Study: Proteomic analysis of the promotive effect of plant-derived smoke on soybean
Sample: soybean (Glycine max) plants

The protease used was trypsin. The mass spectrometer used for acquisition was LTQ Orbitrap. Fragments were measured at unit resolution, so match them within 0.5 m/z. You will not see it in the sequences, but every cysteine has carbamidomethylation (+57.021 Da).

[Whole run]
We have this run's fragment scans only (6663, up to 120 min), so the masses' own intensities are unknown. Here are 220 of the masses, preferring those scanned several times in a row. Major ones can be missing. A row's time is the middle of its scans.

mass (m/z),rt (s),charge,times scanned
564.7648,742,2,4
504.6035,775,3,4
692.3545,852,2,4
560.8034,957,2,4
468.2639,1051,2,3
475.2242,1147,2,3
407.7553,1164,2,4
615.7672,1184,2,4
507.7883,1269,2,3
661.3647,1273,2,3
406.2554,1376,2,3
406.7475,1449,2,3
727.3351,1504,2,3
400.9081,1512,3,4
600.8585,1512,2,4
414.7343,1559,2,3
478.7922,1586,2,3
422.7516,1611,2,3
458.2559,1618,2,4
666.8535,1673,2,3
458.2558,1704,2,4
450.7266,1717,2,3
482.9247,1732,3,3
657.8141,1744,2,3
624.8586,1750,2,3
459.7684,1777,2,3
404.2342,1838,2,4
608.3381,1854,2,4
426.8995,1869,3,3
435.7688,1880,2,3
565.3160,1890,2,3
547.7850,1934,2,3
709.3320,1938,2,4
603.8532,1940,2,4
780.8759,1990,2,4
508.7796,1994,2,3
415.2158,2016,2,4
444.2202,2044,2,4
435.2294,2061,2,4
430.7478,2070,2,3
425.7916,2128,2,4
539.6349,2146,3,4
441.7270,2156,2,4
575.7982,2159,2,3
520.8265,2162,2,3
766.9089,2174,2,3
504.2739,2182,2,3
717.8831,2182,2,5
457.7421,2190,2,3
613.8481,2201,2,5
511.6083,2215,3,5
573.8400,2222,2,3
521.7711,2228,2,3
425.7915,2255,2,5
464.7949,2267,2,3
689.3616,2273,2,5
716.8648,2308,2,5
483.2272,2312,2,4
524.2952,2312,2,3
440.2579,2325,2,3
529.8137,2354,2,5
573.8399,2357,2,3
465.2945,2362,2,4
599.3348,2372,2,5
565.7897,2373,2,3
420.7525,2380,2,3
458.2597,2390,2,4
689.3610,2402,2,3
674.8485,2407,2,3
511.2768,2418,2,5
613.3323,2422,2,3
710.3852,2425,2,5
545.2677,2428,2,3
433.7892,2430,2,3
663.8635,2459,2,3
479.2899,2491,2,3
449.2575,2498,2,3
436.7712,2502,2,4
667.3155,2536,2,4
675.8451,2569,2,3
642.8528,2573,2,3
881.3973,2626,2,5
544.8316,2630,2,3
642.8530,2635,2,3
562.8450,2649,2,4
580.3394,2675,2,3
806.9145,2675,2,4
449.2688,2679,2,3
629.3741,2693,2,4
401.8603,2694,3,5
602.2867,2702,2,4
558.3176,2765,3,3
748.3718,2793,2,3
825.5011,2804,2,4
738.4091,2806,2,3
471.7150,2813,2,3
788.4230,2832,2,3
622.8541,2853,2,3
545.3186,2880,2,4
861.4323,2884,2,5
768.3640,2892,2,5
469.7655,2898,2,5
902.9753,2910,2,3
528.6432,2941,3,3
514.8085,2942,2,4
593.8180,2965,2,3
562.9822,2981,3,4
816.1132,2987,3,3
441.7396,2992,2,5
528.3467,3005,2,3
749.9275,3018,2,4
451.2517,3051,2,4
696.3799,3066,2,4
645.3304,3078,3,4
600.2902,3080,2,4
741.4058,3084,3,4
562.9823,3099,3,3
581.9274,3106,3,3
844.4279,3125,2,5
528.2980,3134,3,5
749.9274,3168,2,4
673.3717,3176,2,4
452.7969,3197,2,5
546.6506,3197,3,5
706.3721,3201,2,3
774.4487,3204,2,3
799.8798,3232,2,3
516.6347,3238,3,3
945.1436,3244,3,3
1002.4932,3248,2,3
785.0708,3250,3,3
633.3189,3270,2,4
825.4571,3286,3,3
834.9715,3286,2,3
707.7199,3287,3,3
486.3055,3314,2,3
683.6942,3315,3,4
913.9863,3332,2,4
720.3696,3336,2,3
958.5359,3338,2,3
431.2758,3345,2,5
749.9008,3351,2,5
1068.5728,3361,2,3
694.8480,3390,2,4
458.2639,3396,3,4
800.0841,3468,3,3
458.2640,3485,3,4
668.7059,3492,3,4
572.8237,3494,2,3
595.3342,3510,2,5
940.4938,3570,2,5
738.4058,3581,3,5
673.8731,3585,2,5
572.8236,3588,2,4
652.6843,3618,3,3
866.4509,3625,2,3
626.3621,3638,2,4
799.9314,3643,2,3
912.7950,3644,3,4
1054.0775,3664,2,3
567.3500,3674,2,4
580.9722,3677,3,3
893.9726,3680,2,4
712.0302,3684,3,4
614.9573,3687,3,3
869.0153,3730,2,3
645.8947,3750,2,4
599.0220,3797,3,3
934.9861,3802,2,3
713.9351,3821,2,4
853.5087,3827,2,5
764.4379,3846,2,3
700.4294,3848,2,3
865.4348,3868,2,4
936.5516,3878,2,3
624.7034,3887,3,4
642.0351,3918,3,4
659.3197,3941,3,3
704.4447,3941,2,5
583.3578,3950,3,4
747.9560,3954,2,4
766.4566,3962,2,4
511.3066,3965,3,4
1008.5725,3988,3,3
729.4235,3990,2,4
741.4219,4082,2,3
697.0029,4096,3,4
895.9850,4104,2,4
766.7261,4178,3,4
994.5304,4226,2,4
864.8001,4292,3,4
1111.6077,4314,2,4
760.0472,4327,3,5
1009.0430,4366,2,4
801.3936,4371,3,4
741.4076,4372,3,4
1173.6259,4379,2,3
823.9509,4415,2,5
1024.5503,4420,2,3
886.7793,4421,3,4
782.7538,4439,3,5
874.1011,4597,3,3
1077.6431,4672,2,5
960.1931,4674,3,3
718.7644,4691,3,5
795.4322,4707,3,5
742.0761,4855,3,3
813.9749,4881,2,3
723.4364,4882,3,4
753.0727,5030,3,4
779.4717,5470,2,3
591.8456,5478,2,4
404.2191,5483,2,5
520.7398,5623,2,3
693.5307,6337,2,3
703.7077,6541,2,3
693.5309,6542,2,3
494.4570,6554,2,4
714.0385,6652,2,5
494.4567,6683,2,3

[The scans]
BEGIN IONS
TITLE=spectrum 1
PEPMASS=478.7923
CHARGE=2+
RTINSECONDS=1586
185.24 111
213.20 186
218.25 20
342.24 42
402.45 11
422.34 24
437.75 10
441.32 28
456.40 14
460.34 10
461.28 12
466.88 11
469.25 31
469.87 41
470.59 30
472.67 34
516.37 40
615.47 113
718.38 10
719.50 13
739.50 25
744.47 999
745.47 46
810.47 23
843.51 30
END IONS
Proposed sequence: IVEVNALAK
ID confidence: 95%
Next best: none in contention
Annotated peaks:
| m/z | ion |
|---|---|
| 185.24 | a2 |
| 213.20 | b2 |
| 218.25 | y2 |
| 342.24 | b3 |
| 422.34 | y8++ |
| 441.32 | b4 |
| 469.87 | prec-H2O++ |
| 516.37 | y5 |
| 615.47 | y6 |
| 739.50 | b7 |
| 744.47 | y7 |
| 745.47 | y7 iso1 |
| 810.47 | b8 |
| 843.51 | y8 |

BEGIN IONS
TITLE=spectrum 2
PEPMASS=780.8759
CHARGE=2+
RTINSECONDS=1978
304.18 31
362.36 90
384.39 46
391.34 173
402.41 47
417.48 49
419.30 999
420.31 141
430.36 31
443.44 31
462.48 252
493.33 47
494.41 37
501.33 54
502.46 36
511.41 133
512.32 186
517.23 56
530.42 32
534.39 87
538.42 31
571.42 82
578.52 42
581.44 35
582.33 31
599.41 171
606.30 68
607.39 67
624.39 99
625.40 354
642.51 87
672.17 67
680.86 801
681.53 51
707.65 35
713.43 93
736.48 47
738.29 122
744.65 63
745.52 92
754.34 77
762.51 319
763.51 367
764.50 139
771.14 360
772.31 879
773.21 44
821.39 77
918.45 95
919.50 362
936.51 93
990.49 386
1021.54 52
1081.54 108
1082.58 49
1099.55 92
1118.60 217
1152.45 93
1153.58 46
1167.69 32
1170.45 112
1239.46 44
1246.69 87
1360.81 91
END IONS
Proposed sequence: TVNQQAFFYASER
ID confidence: 99%
Next best: none in contention
Annotated peaks:
| m/z | ion |
|---|---|
| 304.18 | y2 |
| 391.34 | y3 |
| 443.44 | b4 |
| 462.48 | y4 |
| 571.42 | b5 |
| 624.39 | b6-H2O |
| 625.40 | y5 |
| 642.51 | b6 |
| 680.86 | y11++ |
| 754.34 | y6-H2O |
| 918.45 | b8-H2O |
| 919.50 | y7 |
| 936.51 | b8 |
| 990.49 | y8 |
| 1081.54 | b9-H2O |
| 1099.55 | b9 |
| 1118.60 | y9 |
| 1246.69 | y10 |
| 1360.81 | y11 |

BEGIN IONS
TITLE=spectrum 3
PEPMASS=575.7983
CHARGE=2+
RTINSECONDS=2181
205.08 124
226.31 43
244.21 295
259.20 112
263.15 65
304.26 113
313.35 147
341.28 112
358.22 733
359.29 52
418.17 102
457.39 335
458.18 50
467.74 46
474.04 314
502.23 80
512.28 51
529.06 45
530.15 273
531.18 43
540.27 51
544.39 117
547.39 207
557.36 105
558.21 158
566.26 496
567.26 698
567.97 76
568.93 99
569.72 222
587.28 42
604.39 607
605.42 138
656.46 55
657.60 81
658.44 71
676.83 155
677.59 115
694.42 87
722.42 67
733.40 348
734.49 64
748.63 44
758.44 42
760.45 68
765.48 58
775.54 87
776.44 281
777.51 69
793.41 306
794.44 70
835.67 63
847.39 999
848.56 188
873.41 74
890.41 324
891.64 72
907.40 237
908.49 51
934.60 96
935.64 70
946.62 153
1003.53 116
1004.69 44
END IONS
Proposed sequence: FGVNEFVNPK
ID confidence: 99%
Next best: none in contention
Annotated peaks:
| m/z | ion |
|---|---|
| 205.08 | b2 |
| 244.21 | y2 |
| 304.26 | b3 |
| 341.28 | y3-NH3 |
| 358.22 | y3 |
| 359.29 | y3 iso1 |
| 418.17 | b4 |
| 457.39 | y4 |
| 474.04 | y8++ |
| 502.23 | y9++ |
| 530.15 | b5-NH3 |
| 531.18 | b5-NH3 iso1 |
| 547.39 | b5 |
| 587.28 | y5-NH3 |
| 604.39 | y5 |
| 605.42 | y5 iso1 |
| 694.42 | b6 |
| 733.40 | y6 |
| 734.49 | y6 iso1 |
| 765.48 | a7 |
| 776.44 | b7-NH3 |
| 777.51 | b7-NH3 iso1 |
| 793.41 | b7 |
| 794.44 | b7 iso1 |
| 847.39 | y7 |
| 848.56 | y7 iso1 |
| 890.41 | b8-NH3 |
| 907.40 | b8 |
| 908.49 | b8 iso1 |
| 946.62 | y8 |
| 1003.53 | y9 |
| 1004.69 | y9 iso1 |

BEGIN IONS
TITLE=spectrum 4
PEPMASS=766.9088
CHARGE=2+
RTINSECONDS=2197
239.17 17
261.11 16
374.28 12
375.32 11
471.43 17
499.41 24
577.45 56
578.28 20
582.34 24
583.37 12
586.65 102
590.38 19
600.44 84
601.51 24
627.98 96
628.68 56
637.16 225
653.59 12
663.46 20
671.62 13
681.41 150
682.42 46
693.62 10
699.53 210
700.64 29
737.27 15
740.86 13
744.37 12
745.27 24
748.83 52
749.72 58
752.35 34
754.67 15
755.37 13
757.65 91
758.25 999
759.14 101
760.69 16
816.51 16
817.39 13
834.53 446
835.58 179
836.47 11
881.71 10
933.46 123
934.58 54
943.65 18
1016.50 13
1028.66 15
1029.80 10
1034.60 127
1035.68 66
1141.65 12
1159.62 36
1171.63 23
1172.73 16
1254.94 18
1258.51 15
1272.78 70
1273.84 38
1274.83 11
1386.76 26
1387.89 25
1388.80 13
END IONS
Proposed sequence: FITHTVPFSEINK
ID confidence: 99%
Next best: none in contention
Annotated peaks:
| m/z | ion |
|---|---|
| 499.41 | b4 |
| 577.45 | y10-H2O++ |
| 582.34 | b5-H2O |
| 583.37 | b5-H2O iso1 |
| 586.65 | y10++ |
| 590.38 | y5 |
| 600.44 | b5 |
| 601.51 | b5 iso1 |
| 627.98 | y11-H2O++ or b11-H2O++ |
| 637.16 | y11++ or b11++ |
| 681.41 | b6-H2O |
| 682.42 | b6-H2O iso1 |
| 699.53 | b6 |
| 700.64 | b6 iso1 |
| 758.25 | prec-H2O++ |
| 834.53 | y7 |
| 835.58 | y7 iso1 |
| 933.46 | y8 |
| 934.58 | y8 iso1 |
| 1034.60 | y9 |
| 1035.68 | y9 iso1 |
| 1159.62 | b10 |
| 1171.63 | y10 |
| 1172.73 | y10 iso1 |
| 1386.76 | b12 |
| 1387.89 | b12 iso1 |

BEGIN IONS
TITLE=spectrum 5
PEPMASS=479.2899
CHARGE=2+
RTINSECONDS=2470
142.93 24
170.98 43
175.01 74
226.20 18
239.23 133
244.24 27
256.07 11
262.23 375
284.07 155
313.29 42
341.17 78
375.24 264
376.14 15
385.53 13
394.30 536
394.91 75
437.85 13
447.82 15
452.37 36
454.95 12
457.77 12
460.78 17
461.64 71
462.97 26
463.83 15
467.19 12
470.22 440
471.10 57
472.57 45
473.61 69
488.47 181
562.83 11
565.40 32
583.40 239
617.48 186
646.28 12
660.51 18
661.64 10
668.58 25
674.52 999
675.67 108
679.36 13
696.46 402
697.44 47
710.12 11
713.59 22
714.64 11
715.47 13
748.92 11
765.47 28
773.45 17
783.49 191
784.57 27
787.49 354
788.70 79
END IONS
Proposed sequence: GLIGEIISR
ID confidence: 99%
Next best: none in contention
Annotated peaks:
| m/z | ion |
|---|---|
| 170.98 | b2 |
| 175.01 | y1 |
| 244.24 | y2-H2O |
| 262.23 | y2 |
| 284.07 | b3 |
| 313.29 | a4 |
| 341.17 | b4 |
| 375.24 | y3 |
| 376.14 | y3 iso1 |
| 394.30 | y7++ |
| 452.37 | b5-H2O |
| 488.47 | y4 |
| 565.40 | b6-H2O |
| 583.40 | b6 |
| 617.48 | y5 |
| 674.52 | y6 |
| 675.67 | y6 iso1 |
| 696.46 | b7 |
| 697.44 | b7 iso1 |
| 765.47 | b8-H2O |
| 783.49 | b8 |
| 784.57 | b8 iso1 |
| 787.49 | y7 |

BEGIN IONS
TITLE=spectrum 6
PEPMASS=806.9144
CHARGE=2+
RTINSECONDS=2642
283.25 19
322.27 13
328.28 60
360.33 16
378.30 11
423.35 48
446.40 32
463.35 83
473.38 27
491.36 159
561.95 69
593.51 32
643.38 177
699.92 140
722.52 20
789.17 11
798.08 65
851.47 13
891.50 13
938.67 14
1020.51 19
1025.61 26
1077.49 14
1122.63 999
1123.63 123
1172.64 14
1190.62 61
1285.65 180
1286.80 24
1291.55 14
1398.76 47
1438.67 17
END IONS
Proposed sequence: TLLYPSSEEGLTFR
ID confidence: 99%
Next best: none in contention
Annotated peaks:
| m/z | ion |
|---|---|
| 322.27 | y2 |
| 328.28 | b3 |
| 423.35 | y3 |
| 463.35 | a4 |
| 473.38 | b4-H2O |
| 491.36 | b4 |
| 561.95 | y10++ |
| 593.51 | y5 |
| 643.38 | y11++ |
| 699.92 | y12++ |
| 722.52 | y6 |
| 798.08 | prec-H2O++ |
| 891.50 | b8 |
| 1020.51 | b9 |
| 1025.61 | y9 |
| 1077.49 | b10 |
| 1122.63 | y10 |
| 1123.63 | y10 iso1 |
| 1172.64 | b11-H2O |
| 1190.62 | b11 |
| 1285.65 | y11 |
| 1286.80 | y11 iso1 |
| 1398.76 | y12 |

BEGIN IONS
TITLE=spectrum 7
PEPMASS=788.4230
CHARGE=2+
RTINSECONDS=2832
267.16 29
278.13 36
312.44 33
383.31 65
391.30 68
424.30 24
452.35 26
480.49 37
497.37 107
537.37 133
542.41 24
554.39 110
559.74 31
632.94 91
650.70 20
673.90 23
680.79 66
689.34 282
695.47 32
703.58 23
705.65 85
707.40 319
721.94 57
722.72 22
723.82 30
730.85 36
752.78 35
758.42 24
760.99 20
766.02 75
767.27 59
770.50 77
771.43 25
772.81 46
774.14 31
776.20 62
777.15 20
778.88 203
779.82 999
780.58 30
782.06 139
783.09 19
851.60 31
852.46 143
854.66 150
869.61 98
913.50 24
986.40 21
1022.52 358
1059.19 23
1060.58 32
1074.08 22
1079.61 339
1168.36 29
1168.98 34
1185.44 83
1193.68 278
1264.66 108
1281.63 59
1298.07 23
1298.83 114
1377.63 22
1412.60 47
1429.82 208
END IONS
Proposed sequence: VVIANGPAFGCVLMK
ID confidence: 99%
Next best: none in contention
Annotated peaks:
| m/z | ion |
|---|---|
| 278.13 | y2 |
| 383.31 | b4 |
| 391.30 | y3 |
| 497.37 | b5 |
| 537.37 | b6-NH3 |
| 554.39 | b6 |
| 632.94 | y12++ |
| 689.34 | y6-H2O or y13++ |
| 707.40 | y6 |
| 779.82 | prec-H2O++ |
| 851.60 | b9-H2O |
| 852.46 | b9-NH3 |
| 854.66 | y7 |
| 869.61 | b9 |
| 1022.52 | y9 |
| 1079.61 | y10 |
| 1193.68 | y11 |
| 1264.66 | y12 |
| 1281.63 | b13-NH3 |
| 1298.83 | b13 |
| 1429.82 | b14 |

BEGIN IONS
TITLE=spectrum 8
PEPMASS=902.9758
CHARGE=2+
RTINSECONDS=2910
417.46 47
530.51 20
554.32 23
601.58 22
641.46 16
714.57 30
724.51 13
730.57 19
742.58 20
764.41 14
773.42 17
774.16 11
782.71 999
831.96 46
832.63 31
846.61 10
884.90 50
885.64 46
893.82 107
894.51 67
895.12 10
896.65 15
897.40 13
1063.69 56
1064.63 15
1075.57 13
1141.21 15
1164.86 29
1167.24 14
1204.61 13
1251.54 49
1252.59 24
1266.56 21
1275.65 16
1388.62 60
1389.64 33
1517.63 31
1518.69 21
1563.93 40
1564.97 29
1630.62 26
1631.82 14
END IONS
Proposed sequence: AAVPSGASTGIYEALELR
ID confidence: 99%
Next best: none in contention
Annotated peaks:
| m/z | ion |
|---|---|
| 417.46 | y3 |
| 530.51 | y4 |
| 554.32 | b7 |
| 601.58 | y5 |
| 641.46 | b8 |
| 714.57 | a9 |
| 724.51 | b9-H2O |
| 730.57 | y6 |
| 742.58 | b9 |
| 782.71 | y15++ |
| 831.96 | y16++ |
| 1063.69 | y9 |
| 1064.63 | y9 iso1 |
| 1164.86 | y10 |
| 1388.62 | b15 |
| 1389.64 | b15 iso1 |
| 1517.63 | b16 |
| 1518.69 | b16 iso1 |
| 1563.93 | y15 |
| 1564.97 | y15 iso1 |

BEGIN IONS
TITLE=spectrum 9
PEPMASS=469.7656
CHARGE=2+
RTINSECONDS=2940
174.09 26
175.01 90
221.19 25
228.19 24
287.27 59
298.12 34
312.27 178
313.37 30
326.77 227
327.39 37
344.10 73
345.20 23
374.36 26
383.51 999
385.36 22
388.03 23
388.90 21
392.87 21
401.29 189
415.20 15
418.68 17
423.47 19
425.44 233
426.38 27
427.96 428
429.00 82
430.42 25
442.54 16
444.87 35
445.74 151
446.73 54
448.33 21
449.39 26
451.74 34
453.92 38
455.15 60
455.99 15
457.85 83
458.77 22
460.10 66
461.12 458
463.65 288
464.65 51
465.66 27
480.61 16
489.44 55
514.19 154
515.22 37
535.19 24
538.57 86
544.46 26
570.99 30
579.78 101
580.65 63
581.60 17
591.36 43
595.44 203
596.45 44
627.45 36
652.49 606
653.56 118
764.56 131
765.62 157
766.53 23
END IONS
Proposed sequence: (ac)-MLGGLLHR
ID confidence: 99%
Next best: none in contention
Annotated peaks:
| m/z | ion |
|---|---|
| 174.09 | b1 |
| 175.01 | y1 |
| 287.27 | b2 |
| 312.27 | y2 |
| 326.77 | y6++ |
| 383.51 | y7++ |
| 401.29 | b4 |
| 425.44 | y3 |
| 426.38 | y3 iso1 |
| 461.12 | prec-H2O++ |
| 514.19 | b5 |
| 515.22 | b5 iso1 |
| 538.57 | y4 |
| 595.44 | y5 |
| 596.45 | y5 iso1 |
| 627.45 | b6 |
| 652.49 | y6 |
| 653.56 | y6 iso1 |
| 764.56 | b7 |
| 765.62 | y7 |
| 766.53 | y7 iso1 |

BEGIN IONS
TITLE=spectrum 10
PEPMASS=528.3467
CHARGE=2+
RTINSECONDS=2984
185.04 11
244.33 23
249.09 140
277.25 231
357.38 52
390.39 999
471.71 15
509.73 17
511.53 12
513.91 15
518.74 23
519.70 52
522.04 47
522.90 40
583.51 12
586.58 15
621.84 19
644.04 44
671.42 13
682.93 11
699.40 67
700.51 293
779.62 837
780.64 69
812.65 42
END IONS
Proposed sequence: LYPVILLPK
ID confidence: 99%
Next best: none in contention
Annotated peaks:
| m/z | ion |
|---|---|
| 244.33 | y2 |
| 249.09 | a2 |
| 277.25 | b2 |
| 357.38 | y3 |
| 390.39 | y7++ |
| 779.62 | y7 |
| 780.64 | y7 iso1 |
| 812.65 | b7 |

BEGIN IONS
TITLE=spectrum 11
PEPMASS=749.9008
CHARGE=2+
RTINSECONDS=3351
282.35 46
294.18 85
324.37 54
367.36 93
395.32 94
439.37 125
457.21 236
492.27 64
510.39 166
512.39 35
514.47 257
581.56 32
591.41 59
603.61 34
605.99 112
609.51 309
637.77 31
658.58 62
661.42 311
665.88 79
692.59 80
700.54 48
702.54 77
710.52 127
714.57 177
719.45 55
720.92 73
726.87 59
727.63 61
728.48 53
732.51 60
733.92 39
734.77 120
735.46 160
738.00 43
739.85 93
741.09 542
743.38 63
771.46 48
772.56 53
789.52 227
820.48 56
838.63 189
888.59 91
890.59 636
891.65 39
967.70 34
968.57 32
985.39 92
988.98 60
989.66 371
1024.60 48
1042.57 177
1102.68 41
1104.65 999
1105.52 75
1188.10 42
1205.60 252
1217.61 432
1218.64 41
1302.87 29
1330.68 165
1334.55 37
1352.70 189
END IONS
Proposed sequence: APLIDVTQFGYFK
ID confidence: 50%
Next best: APLLDVTQFGYFK [50%]
Annotated peaks (first sequence):
| m/z | ion |
|---|---|
| 282.35 | b3 |
| 294.18 | y2 |
| 367.36 | a4 |
| 395.32 | b4 |
| 439.37 | y3-H2O |
| 457.21 | y3 |
| 492.27 | b5-H2O |
| 510.39 | b5 |
| 514.47 | y4 |
| 581.56 | a6 |
| 591.41 | b6-H2O |
| 609.51 | b6 or y10++ |
| 661.42 | y5 |
| 692.59 | b7-H2O |
| 710.52 | b7 |
| 714.57 | y12++ |
| 741.09 | prec-H2O++ |
| 771.46 | y6-H2O |
| 772.56 | y6-NH3 |
| 789.52 | y6 |
| 820.48 | b8-H2O |
| 838.63 | b8 |
| 890.59 | y7 |
| 891.65 | y7 iso1 |
| 967.70 | b9-H2O |
| 985.39 | b9 |
| 989.66 | y8 |
| 1024.60 | b10-H2O |
| 1042.57 | b10 |
| 1104.65 | y9 |
| 1105.52 | y9 iso1 |
| 1205.60 | b11 |
| 1217.61 | y10 |
| 1218.64 | y10 iso1 |
| 1330.68 | y11 |
| 1352.70 | b12 |

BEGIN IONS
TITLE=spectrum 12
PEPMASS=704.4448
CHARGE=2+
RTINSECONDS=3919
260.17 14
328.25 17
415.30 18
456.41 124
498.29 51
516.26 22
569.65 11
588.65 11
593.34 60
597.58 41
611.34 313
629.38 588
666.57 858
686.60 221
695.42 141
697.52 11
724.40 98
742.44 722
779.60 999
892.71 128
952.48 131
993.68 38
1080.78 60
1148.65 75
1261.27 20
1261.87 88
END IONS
Proposed sequence: DVISTIIPLPVIK
ID confidence: 99%
Next best: none in contention
Annotated peaks:
| m/z | ion |
|---|---|
| 260.17 | y2 |
| 328.25 | b3 |
| 415.30 | b4 |
| 456.41 | y4 |
| 498.29 | b5-H2O |
| 516.26 | b5 |
| 597.58 | y11++ |
| 611.34 | b6-H2O |
| 629.38 | b6 |
| 666.57 | y6 |
| 695.42 | prec-H2O++ |
| 724.40 | b7-H2O |
| 742.44 | b7 |
| 779.60 | y7 |
| 892.71 | y8 |
| 952.48 | b9 |
| 993.68 | y9 |
| 1080.78 | y10 |
| 1148.65 | b11 |
| 1261.87 | b12 |

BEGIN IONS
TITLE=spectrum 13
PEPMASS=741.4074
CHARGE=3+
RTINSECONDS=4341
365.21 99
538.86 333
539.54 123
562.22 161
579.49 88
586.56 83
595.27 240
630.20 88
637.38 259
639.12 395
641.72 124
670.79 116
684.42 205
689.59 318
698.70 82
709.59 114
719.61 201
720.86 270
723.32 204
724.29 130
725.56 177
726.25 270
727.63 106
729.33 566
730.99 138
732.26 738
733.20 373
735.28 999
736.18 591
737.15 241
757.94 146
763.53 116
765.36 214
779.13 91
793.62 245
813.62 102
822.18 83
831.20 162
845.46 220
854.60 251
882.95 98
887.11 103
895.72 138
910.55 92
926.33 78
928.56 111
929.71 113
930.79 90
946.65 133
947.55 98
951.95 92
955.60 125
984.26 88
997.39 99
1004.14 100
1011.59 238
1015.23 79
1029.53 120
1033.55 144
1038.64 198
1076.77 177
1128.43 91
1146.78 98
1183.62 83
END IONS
Proposed sequence: ATFLEGIITSLPTLGAGQSAFK
ID confidence: 99%
Next best: none in contention
Annotated peaks:
| m/z | ion |
|---|---|
| 365.21 | y3 |
| 538.86 | y11++ |
| 562.22 | b5 |
| 595.27 | y12++ |
| 637.38 | y6 |
| 639.12 | y13++ |
| 689.59 | y14++ |
| 729.33 | b14++ |
| 732.26 | b7 |
| 733.20 | b7 iso1 |
| 735.28 | prec-H2O+++ |
| 757.94 | b15++ |
| 765.36 | y8 |
| 793.62 | b16++ or y16-H2O++ |
| 822.18 | b17++ or y17-H2O++ |
| 831.20 | y17++ |
| 845.46 | b8 |
| 895.72 | y18++ |
| 928.56 | b9-H2O |
| 929.71 | b19++ |
| 946.65 | b9 |
| 947.55 | b9 iso1 |
| 951.95 | y19++ |
| 1033.55 | b10 |
| 1038.64 | b21++ |
| 1146.78 | b11 |

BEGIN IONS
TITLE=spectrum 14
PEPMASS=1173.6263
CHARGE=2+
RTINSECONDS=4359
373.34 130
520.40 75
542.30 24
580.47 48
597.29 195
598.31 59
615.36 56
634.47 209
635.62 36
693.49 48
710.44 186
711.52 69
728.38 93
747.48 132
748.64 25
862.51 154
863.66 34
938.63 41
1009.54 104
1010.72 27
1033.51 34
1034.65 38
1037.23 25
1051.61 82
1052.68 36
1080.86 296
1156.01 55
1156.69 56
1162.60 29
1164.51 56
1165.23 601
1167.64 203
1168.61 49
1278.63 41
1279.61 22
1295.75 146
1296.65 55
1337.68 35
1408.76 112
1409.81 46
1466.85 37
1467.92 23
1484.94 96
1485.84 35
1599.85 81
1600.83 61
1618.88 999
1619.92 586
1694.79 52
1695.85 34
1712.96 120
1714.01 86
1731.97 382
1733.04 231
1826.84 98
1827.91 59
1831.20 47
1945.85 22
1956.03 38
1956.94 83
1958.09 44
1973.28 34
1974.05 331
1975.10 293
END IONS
Proposed sequence: SVSQNVLPLLQSAFDLNFTPR
ID confidence: 99%
Next best: none in contention
Annotated peaks:
| m/z | ion |
|---|---|
| 373.34 | y3 |
| 520.40 | y4 |
| 597.29 | b6-H2O |
| 615.36 | b6 |
| 634.47 | y5 |
| 635.62 | y5 iso1 |
| 710.44 | b7-H2O |
| 728.38 | b7 |
| 747.48 | y6 |
| 748.64 | y6 iso1 |
| 862.51 | y7 |
| 863.66 | y7 iso1 |
| 938.63 | b9 |
| 1009.54 | y8 |
| 1010.72 | y8 iso1 |
| 1033.51 | b10-H2O |
| 1034.65 | b10-NH3 |
| 1037.23 | y18++ |
| 1051.61 | b10 |
| 1052.68 | b10 iso1 |
| 1080.86 | y19++ |
| 1162.60 | b11-NH3 |
| 1167.64 | y10 |
| 1168.61 | y10 iso1 |
| 1278.63 | y11-NH3 |
| 1279.61 | y11-NH3 iso1 |
| 1295.75 | y11 |
| 1296.65 | y11 iso1 |
| 1337.68 | b13 |
| 1408.76 | y12 |
| 1409.81 | y12 iso1 |
| 1466.85 | b14-H2O |
| 1484.94 | b14 |
| 1485.84 | b14 iso1 |
| 1599.85 | b15 |
| 1618.88 | y14 |
| 1619.92 | y14 iso1 |
| 1712.96 | b16 |
| 1731.97 | y15 |
| 1733.04 | y15 iso1 |
| 1826.84 | b17 |
| 1827.91 | b17 iso1 |
| 1956.03 | b18-H2O |
| 1956.94 | b18-NH3 |
| 1958.09 | b18-NH3 iso1 |
| 1974.05 | b18 |
| 1975.10 | b18 iso1 |

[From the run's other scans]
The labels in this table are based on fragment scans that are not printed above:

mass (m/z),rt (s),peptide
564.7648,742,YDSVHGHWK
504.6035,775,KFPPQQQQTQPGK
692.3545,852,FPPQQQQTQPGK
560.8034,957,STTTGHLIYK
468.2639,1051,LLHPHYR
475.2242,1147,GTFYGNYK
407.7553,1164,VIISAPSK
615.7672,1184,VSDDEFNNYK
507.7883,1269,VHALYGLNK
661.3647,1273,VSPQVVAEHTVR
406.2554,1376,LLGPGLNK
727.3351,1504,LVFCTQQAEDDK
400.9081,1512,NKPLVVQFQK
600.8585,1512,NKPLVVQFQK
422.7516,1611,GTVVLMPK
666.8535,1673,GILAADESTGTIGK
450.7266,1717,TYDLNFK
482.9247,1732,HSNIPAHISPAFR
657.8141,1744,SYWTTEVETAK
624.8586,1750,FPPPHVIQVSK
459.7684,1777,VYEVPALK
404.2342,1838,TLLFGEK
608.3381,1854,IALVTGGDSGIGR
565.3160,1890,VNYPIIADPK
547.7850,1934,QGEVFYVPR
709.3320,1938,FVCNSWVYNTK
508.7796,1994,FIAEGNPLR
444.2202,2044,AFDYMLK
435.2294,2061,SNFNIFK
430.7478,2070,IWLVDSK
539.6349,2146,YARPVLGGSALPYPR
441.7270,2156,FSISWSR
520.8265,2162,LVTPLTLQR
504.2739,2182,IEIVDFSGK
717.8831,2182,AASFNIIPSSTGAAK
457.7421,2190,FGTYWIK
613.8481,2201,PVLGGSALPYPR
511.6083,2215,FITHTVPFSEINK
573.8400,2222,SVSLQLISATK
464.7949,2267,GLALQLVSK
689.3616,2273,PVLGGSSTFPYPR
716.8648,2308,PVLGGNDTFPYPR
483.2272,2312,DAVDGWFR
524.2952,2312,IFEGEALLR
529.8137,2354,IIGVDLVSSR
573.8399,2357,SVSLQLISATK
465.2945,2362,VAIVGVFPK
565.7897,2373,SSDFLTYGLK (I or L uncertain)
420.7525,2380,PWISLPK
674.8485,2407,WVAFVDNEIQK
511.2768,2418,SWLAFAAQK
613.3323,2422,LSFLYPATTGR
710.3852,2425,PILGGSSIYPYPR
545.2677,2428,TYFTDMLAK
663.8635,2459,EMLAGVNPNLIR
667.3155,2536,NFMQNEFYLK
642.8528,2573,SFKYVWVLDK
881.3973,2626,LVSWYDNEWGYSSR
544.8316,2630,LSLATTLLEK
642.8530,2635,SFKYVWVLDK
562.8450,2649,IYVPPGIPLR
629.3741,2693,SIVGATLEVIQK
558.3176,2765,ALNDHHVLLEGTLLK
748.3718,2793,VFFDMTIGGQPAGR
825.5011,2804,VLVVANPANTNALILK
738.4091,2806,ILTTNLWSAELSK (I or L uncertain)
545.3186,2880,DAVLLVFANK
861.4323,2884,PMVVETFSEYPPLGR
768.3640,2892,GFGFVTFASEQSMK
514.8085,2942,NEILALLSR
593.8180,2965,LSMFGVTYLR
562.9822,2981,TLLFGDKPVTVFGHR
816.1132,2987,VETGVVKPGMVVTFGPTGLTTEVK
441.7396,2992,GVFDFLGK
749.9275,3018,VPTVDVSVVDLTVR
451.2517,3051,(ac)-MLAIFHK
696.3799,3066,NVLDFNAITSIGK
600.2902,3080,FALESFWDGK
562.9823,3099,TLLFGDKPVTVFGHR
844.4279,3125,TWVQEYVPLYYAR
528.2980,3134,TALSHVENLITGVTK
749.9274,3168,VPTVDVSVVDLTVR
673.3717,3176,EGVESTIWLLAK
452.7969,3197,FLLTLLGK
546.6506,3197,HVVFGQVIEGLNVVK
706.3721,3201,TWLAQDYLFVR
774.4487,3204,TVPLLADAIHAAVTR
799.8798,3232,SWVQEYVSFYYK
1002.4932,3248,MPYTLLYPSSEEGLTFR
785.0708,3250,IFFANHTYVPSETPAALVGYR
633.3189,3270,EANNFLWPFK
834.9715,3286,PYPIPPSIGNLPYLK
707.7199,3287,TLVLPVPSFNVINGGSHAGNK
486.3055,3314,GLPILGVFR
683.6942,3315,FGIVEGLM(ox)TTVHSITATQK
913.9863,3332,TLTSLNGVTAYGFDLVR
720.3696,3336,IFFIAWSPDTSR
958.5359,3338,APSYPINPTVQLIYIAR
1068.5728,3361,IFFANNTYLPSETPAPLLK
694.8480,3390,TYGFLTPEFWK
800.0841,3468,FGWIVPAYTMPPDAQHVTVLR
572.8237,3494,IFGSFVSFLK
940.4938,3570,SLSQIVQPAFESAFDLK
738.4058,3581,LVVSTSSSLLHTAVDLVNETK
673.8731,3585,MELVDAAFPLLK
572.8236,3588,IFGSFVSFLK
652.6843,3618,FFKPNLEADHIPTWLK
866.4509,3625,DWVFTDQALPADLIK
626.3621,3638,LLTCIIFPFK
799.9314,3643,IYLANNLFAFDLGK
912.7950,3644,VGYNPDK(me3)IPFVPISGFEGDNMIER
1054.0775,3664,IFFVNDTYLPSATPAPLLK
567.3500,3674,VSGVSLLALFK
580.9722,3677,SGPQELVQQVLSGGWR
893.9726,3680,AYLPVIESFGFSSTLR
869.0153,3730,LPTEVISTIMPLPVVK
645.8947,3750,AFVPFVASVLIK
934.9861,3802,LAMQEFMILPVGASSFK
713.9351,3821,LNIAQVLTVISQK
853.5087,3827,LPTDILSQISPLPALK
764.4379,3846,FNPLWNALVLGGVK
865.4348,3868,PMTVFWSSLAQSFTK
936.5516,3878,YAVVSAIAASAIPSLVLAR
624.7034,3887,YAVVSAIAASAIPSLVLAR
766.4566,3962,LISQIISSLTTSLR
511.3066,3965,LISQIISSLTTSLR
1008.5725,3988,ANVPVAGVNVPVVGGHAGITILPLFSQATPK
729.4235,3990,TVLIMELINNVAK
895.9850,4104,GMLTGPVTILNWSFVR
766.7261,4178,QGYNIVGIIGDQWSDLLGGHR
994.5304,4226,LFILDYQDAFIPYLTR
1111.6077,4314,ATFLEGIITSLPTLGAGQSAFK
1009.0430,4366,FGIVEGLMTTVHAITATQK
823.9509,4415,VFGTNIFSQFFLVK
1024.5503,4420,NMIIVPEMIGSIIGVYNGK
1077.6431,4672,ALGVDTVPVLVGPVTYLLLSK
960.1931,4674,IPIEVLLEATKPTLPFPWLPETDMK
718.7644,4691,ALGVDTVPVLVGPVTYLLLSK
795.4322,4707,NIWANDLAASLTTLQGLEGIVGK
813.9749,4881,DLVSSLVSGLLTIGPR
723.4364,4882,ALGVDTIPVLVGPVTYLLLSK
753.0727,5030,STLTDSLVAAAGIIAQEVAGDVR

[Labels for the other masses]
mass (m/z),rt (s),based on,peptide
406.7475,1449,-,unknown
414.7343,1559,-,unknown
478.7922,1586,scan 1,IVEVNALAK
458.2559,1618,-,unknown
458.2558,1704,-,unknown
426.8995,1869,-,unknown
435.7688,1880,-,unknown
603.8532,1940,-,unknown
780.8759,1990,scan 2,TVNQQAFFYASER
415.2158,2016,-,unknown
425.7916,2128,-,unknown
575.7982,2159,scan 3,FGVNEFVNPK
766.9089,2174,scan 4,FITHTVPFSEINK
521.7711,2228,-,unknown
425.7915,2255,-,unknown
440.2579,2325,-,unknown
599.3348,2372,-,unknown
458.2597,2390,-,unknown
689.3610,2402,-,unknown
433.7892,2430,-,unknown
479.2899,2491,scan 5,GLIGEIISR
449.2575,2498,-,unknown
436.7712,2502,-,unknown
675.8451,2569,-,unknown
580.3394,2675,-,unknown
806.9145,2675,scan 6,TLLYPSSEEGLTFR
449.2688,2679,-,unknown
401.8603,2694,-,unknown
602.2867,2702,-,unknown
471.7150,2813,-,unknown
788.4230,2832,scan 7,VVIANGPAFGCVLMK
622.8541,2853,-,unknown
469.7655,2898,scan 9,(ac)-MLGGLLHR
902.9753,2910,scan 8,AAVPSGASTGIYEALELR
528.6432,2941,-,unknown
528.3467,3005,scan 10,LYPVILLPK
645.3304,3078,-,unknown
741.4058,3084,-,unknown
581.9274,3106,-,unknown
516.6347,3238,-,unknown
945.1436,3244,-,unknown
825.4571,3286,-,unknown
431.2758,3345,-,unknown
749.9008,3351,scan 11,APLIDVTQFGYFK (I or L uncertain)
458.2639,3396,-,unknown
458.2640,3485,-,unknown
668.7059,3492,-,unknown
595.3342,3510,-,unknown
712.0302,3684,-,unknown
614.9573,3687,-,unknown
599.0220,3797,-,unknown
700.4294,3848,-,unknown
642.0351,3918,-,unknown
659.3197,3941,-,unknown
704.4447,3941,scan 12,DVISTIIPLPVIK
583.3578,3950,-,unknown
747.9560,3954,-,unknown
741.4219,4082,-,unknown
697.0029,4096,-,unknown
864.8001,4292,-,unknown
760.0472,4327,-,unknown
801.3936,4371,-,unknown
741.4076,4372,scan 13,ATFLEGIITSLPTLGAGQSAFK
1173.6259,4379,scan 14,SVSQNVLPLLQSAFDLNFTPR
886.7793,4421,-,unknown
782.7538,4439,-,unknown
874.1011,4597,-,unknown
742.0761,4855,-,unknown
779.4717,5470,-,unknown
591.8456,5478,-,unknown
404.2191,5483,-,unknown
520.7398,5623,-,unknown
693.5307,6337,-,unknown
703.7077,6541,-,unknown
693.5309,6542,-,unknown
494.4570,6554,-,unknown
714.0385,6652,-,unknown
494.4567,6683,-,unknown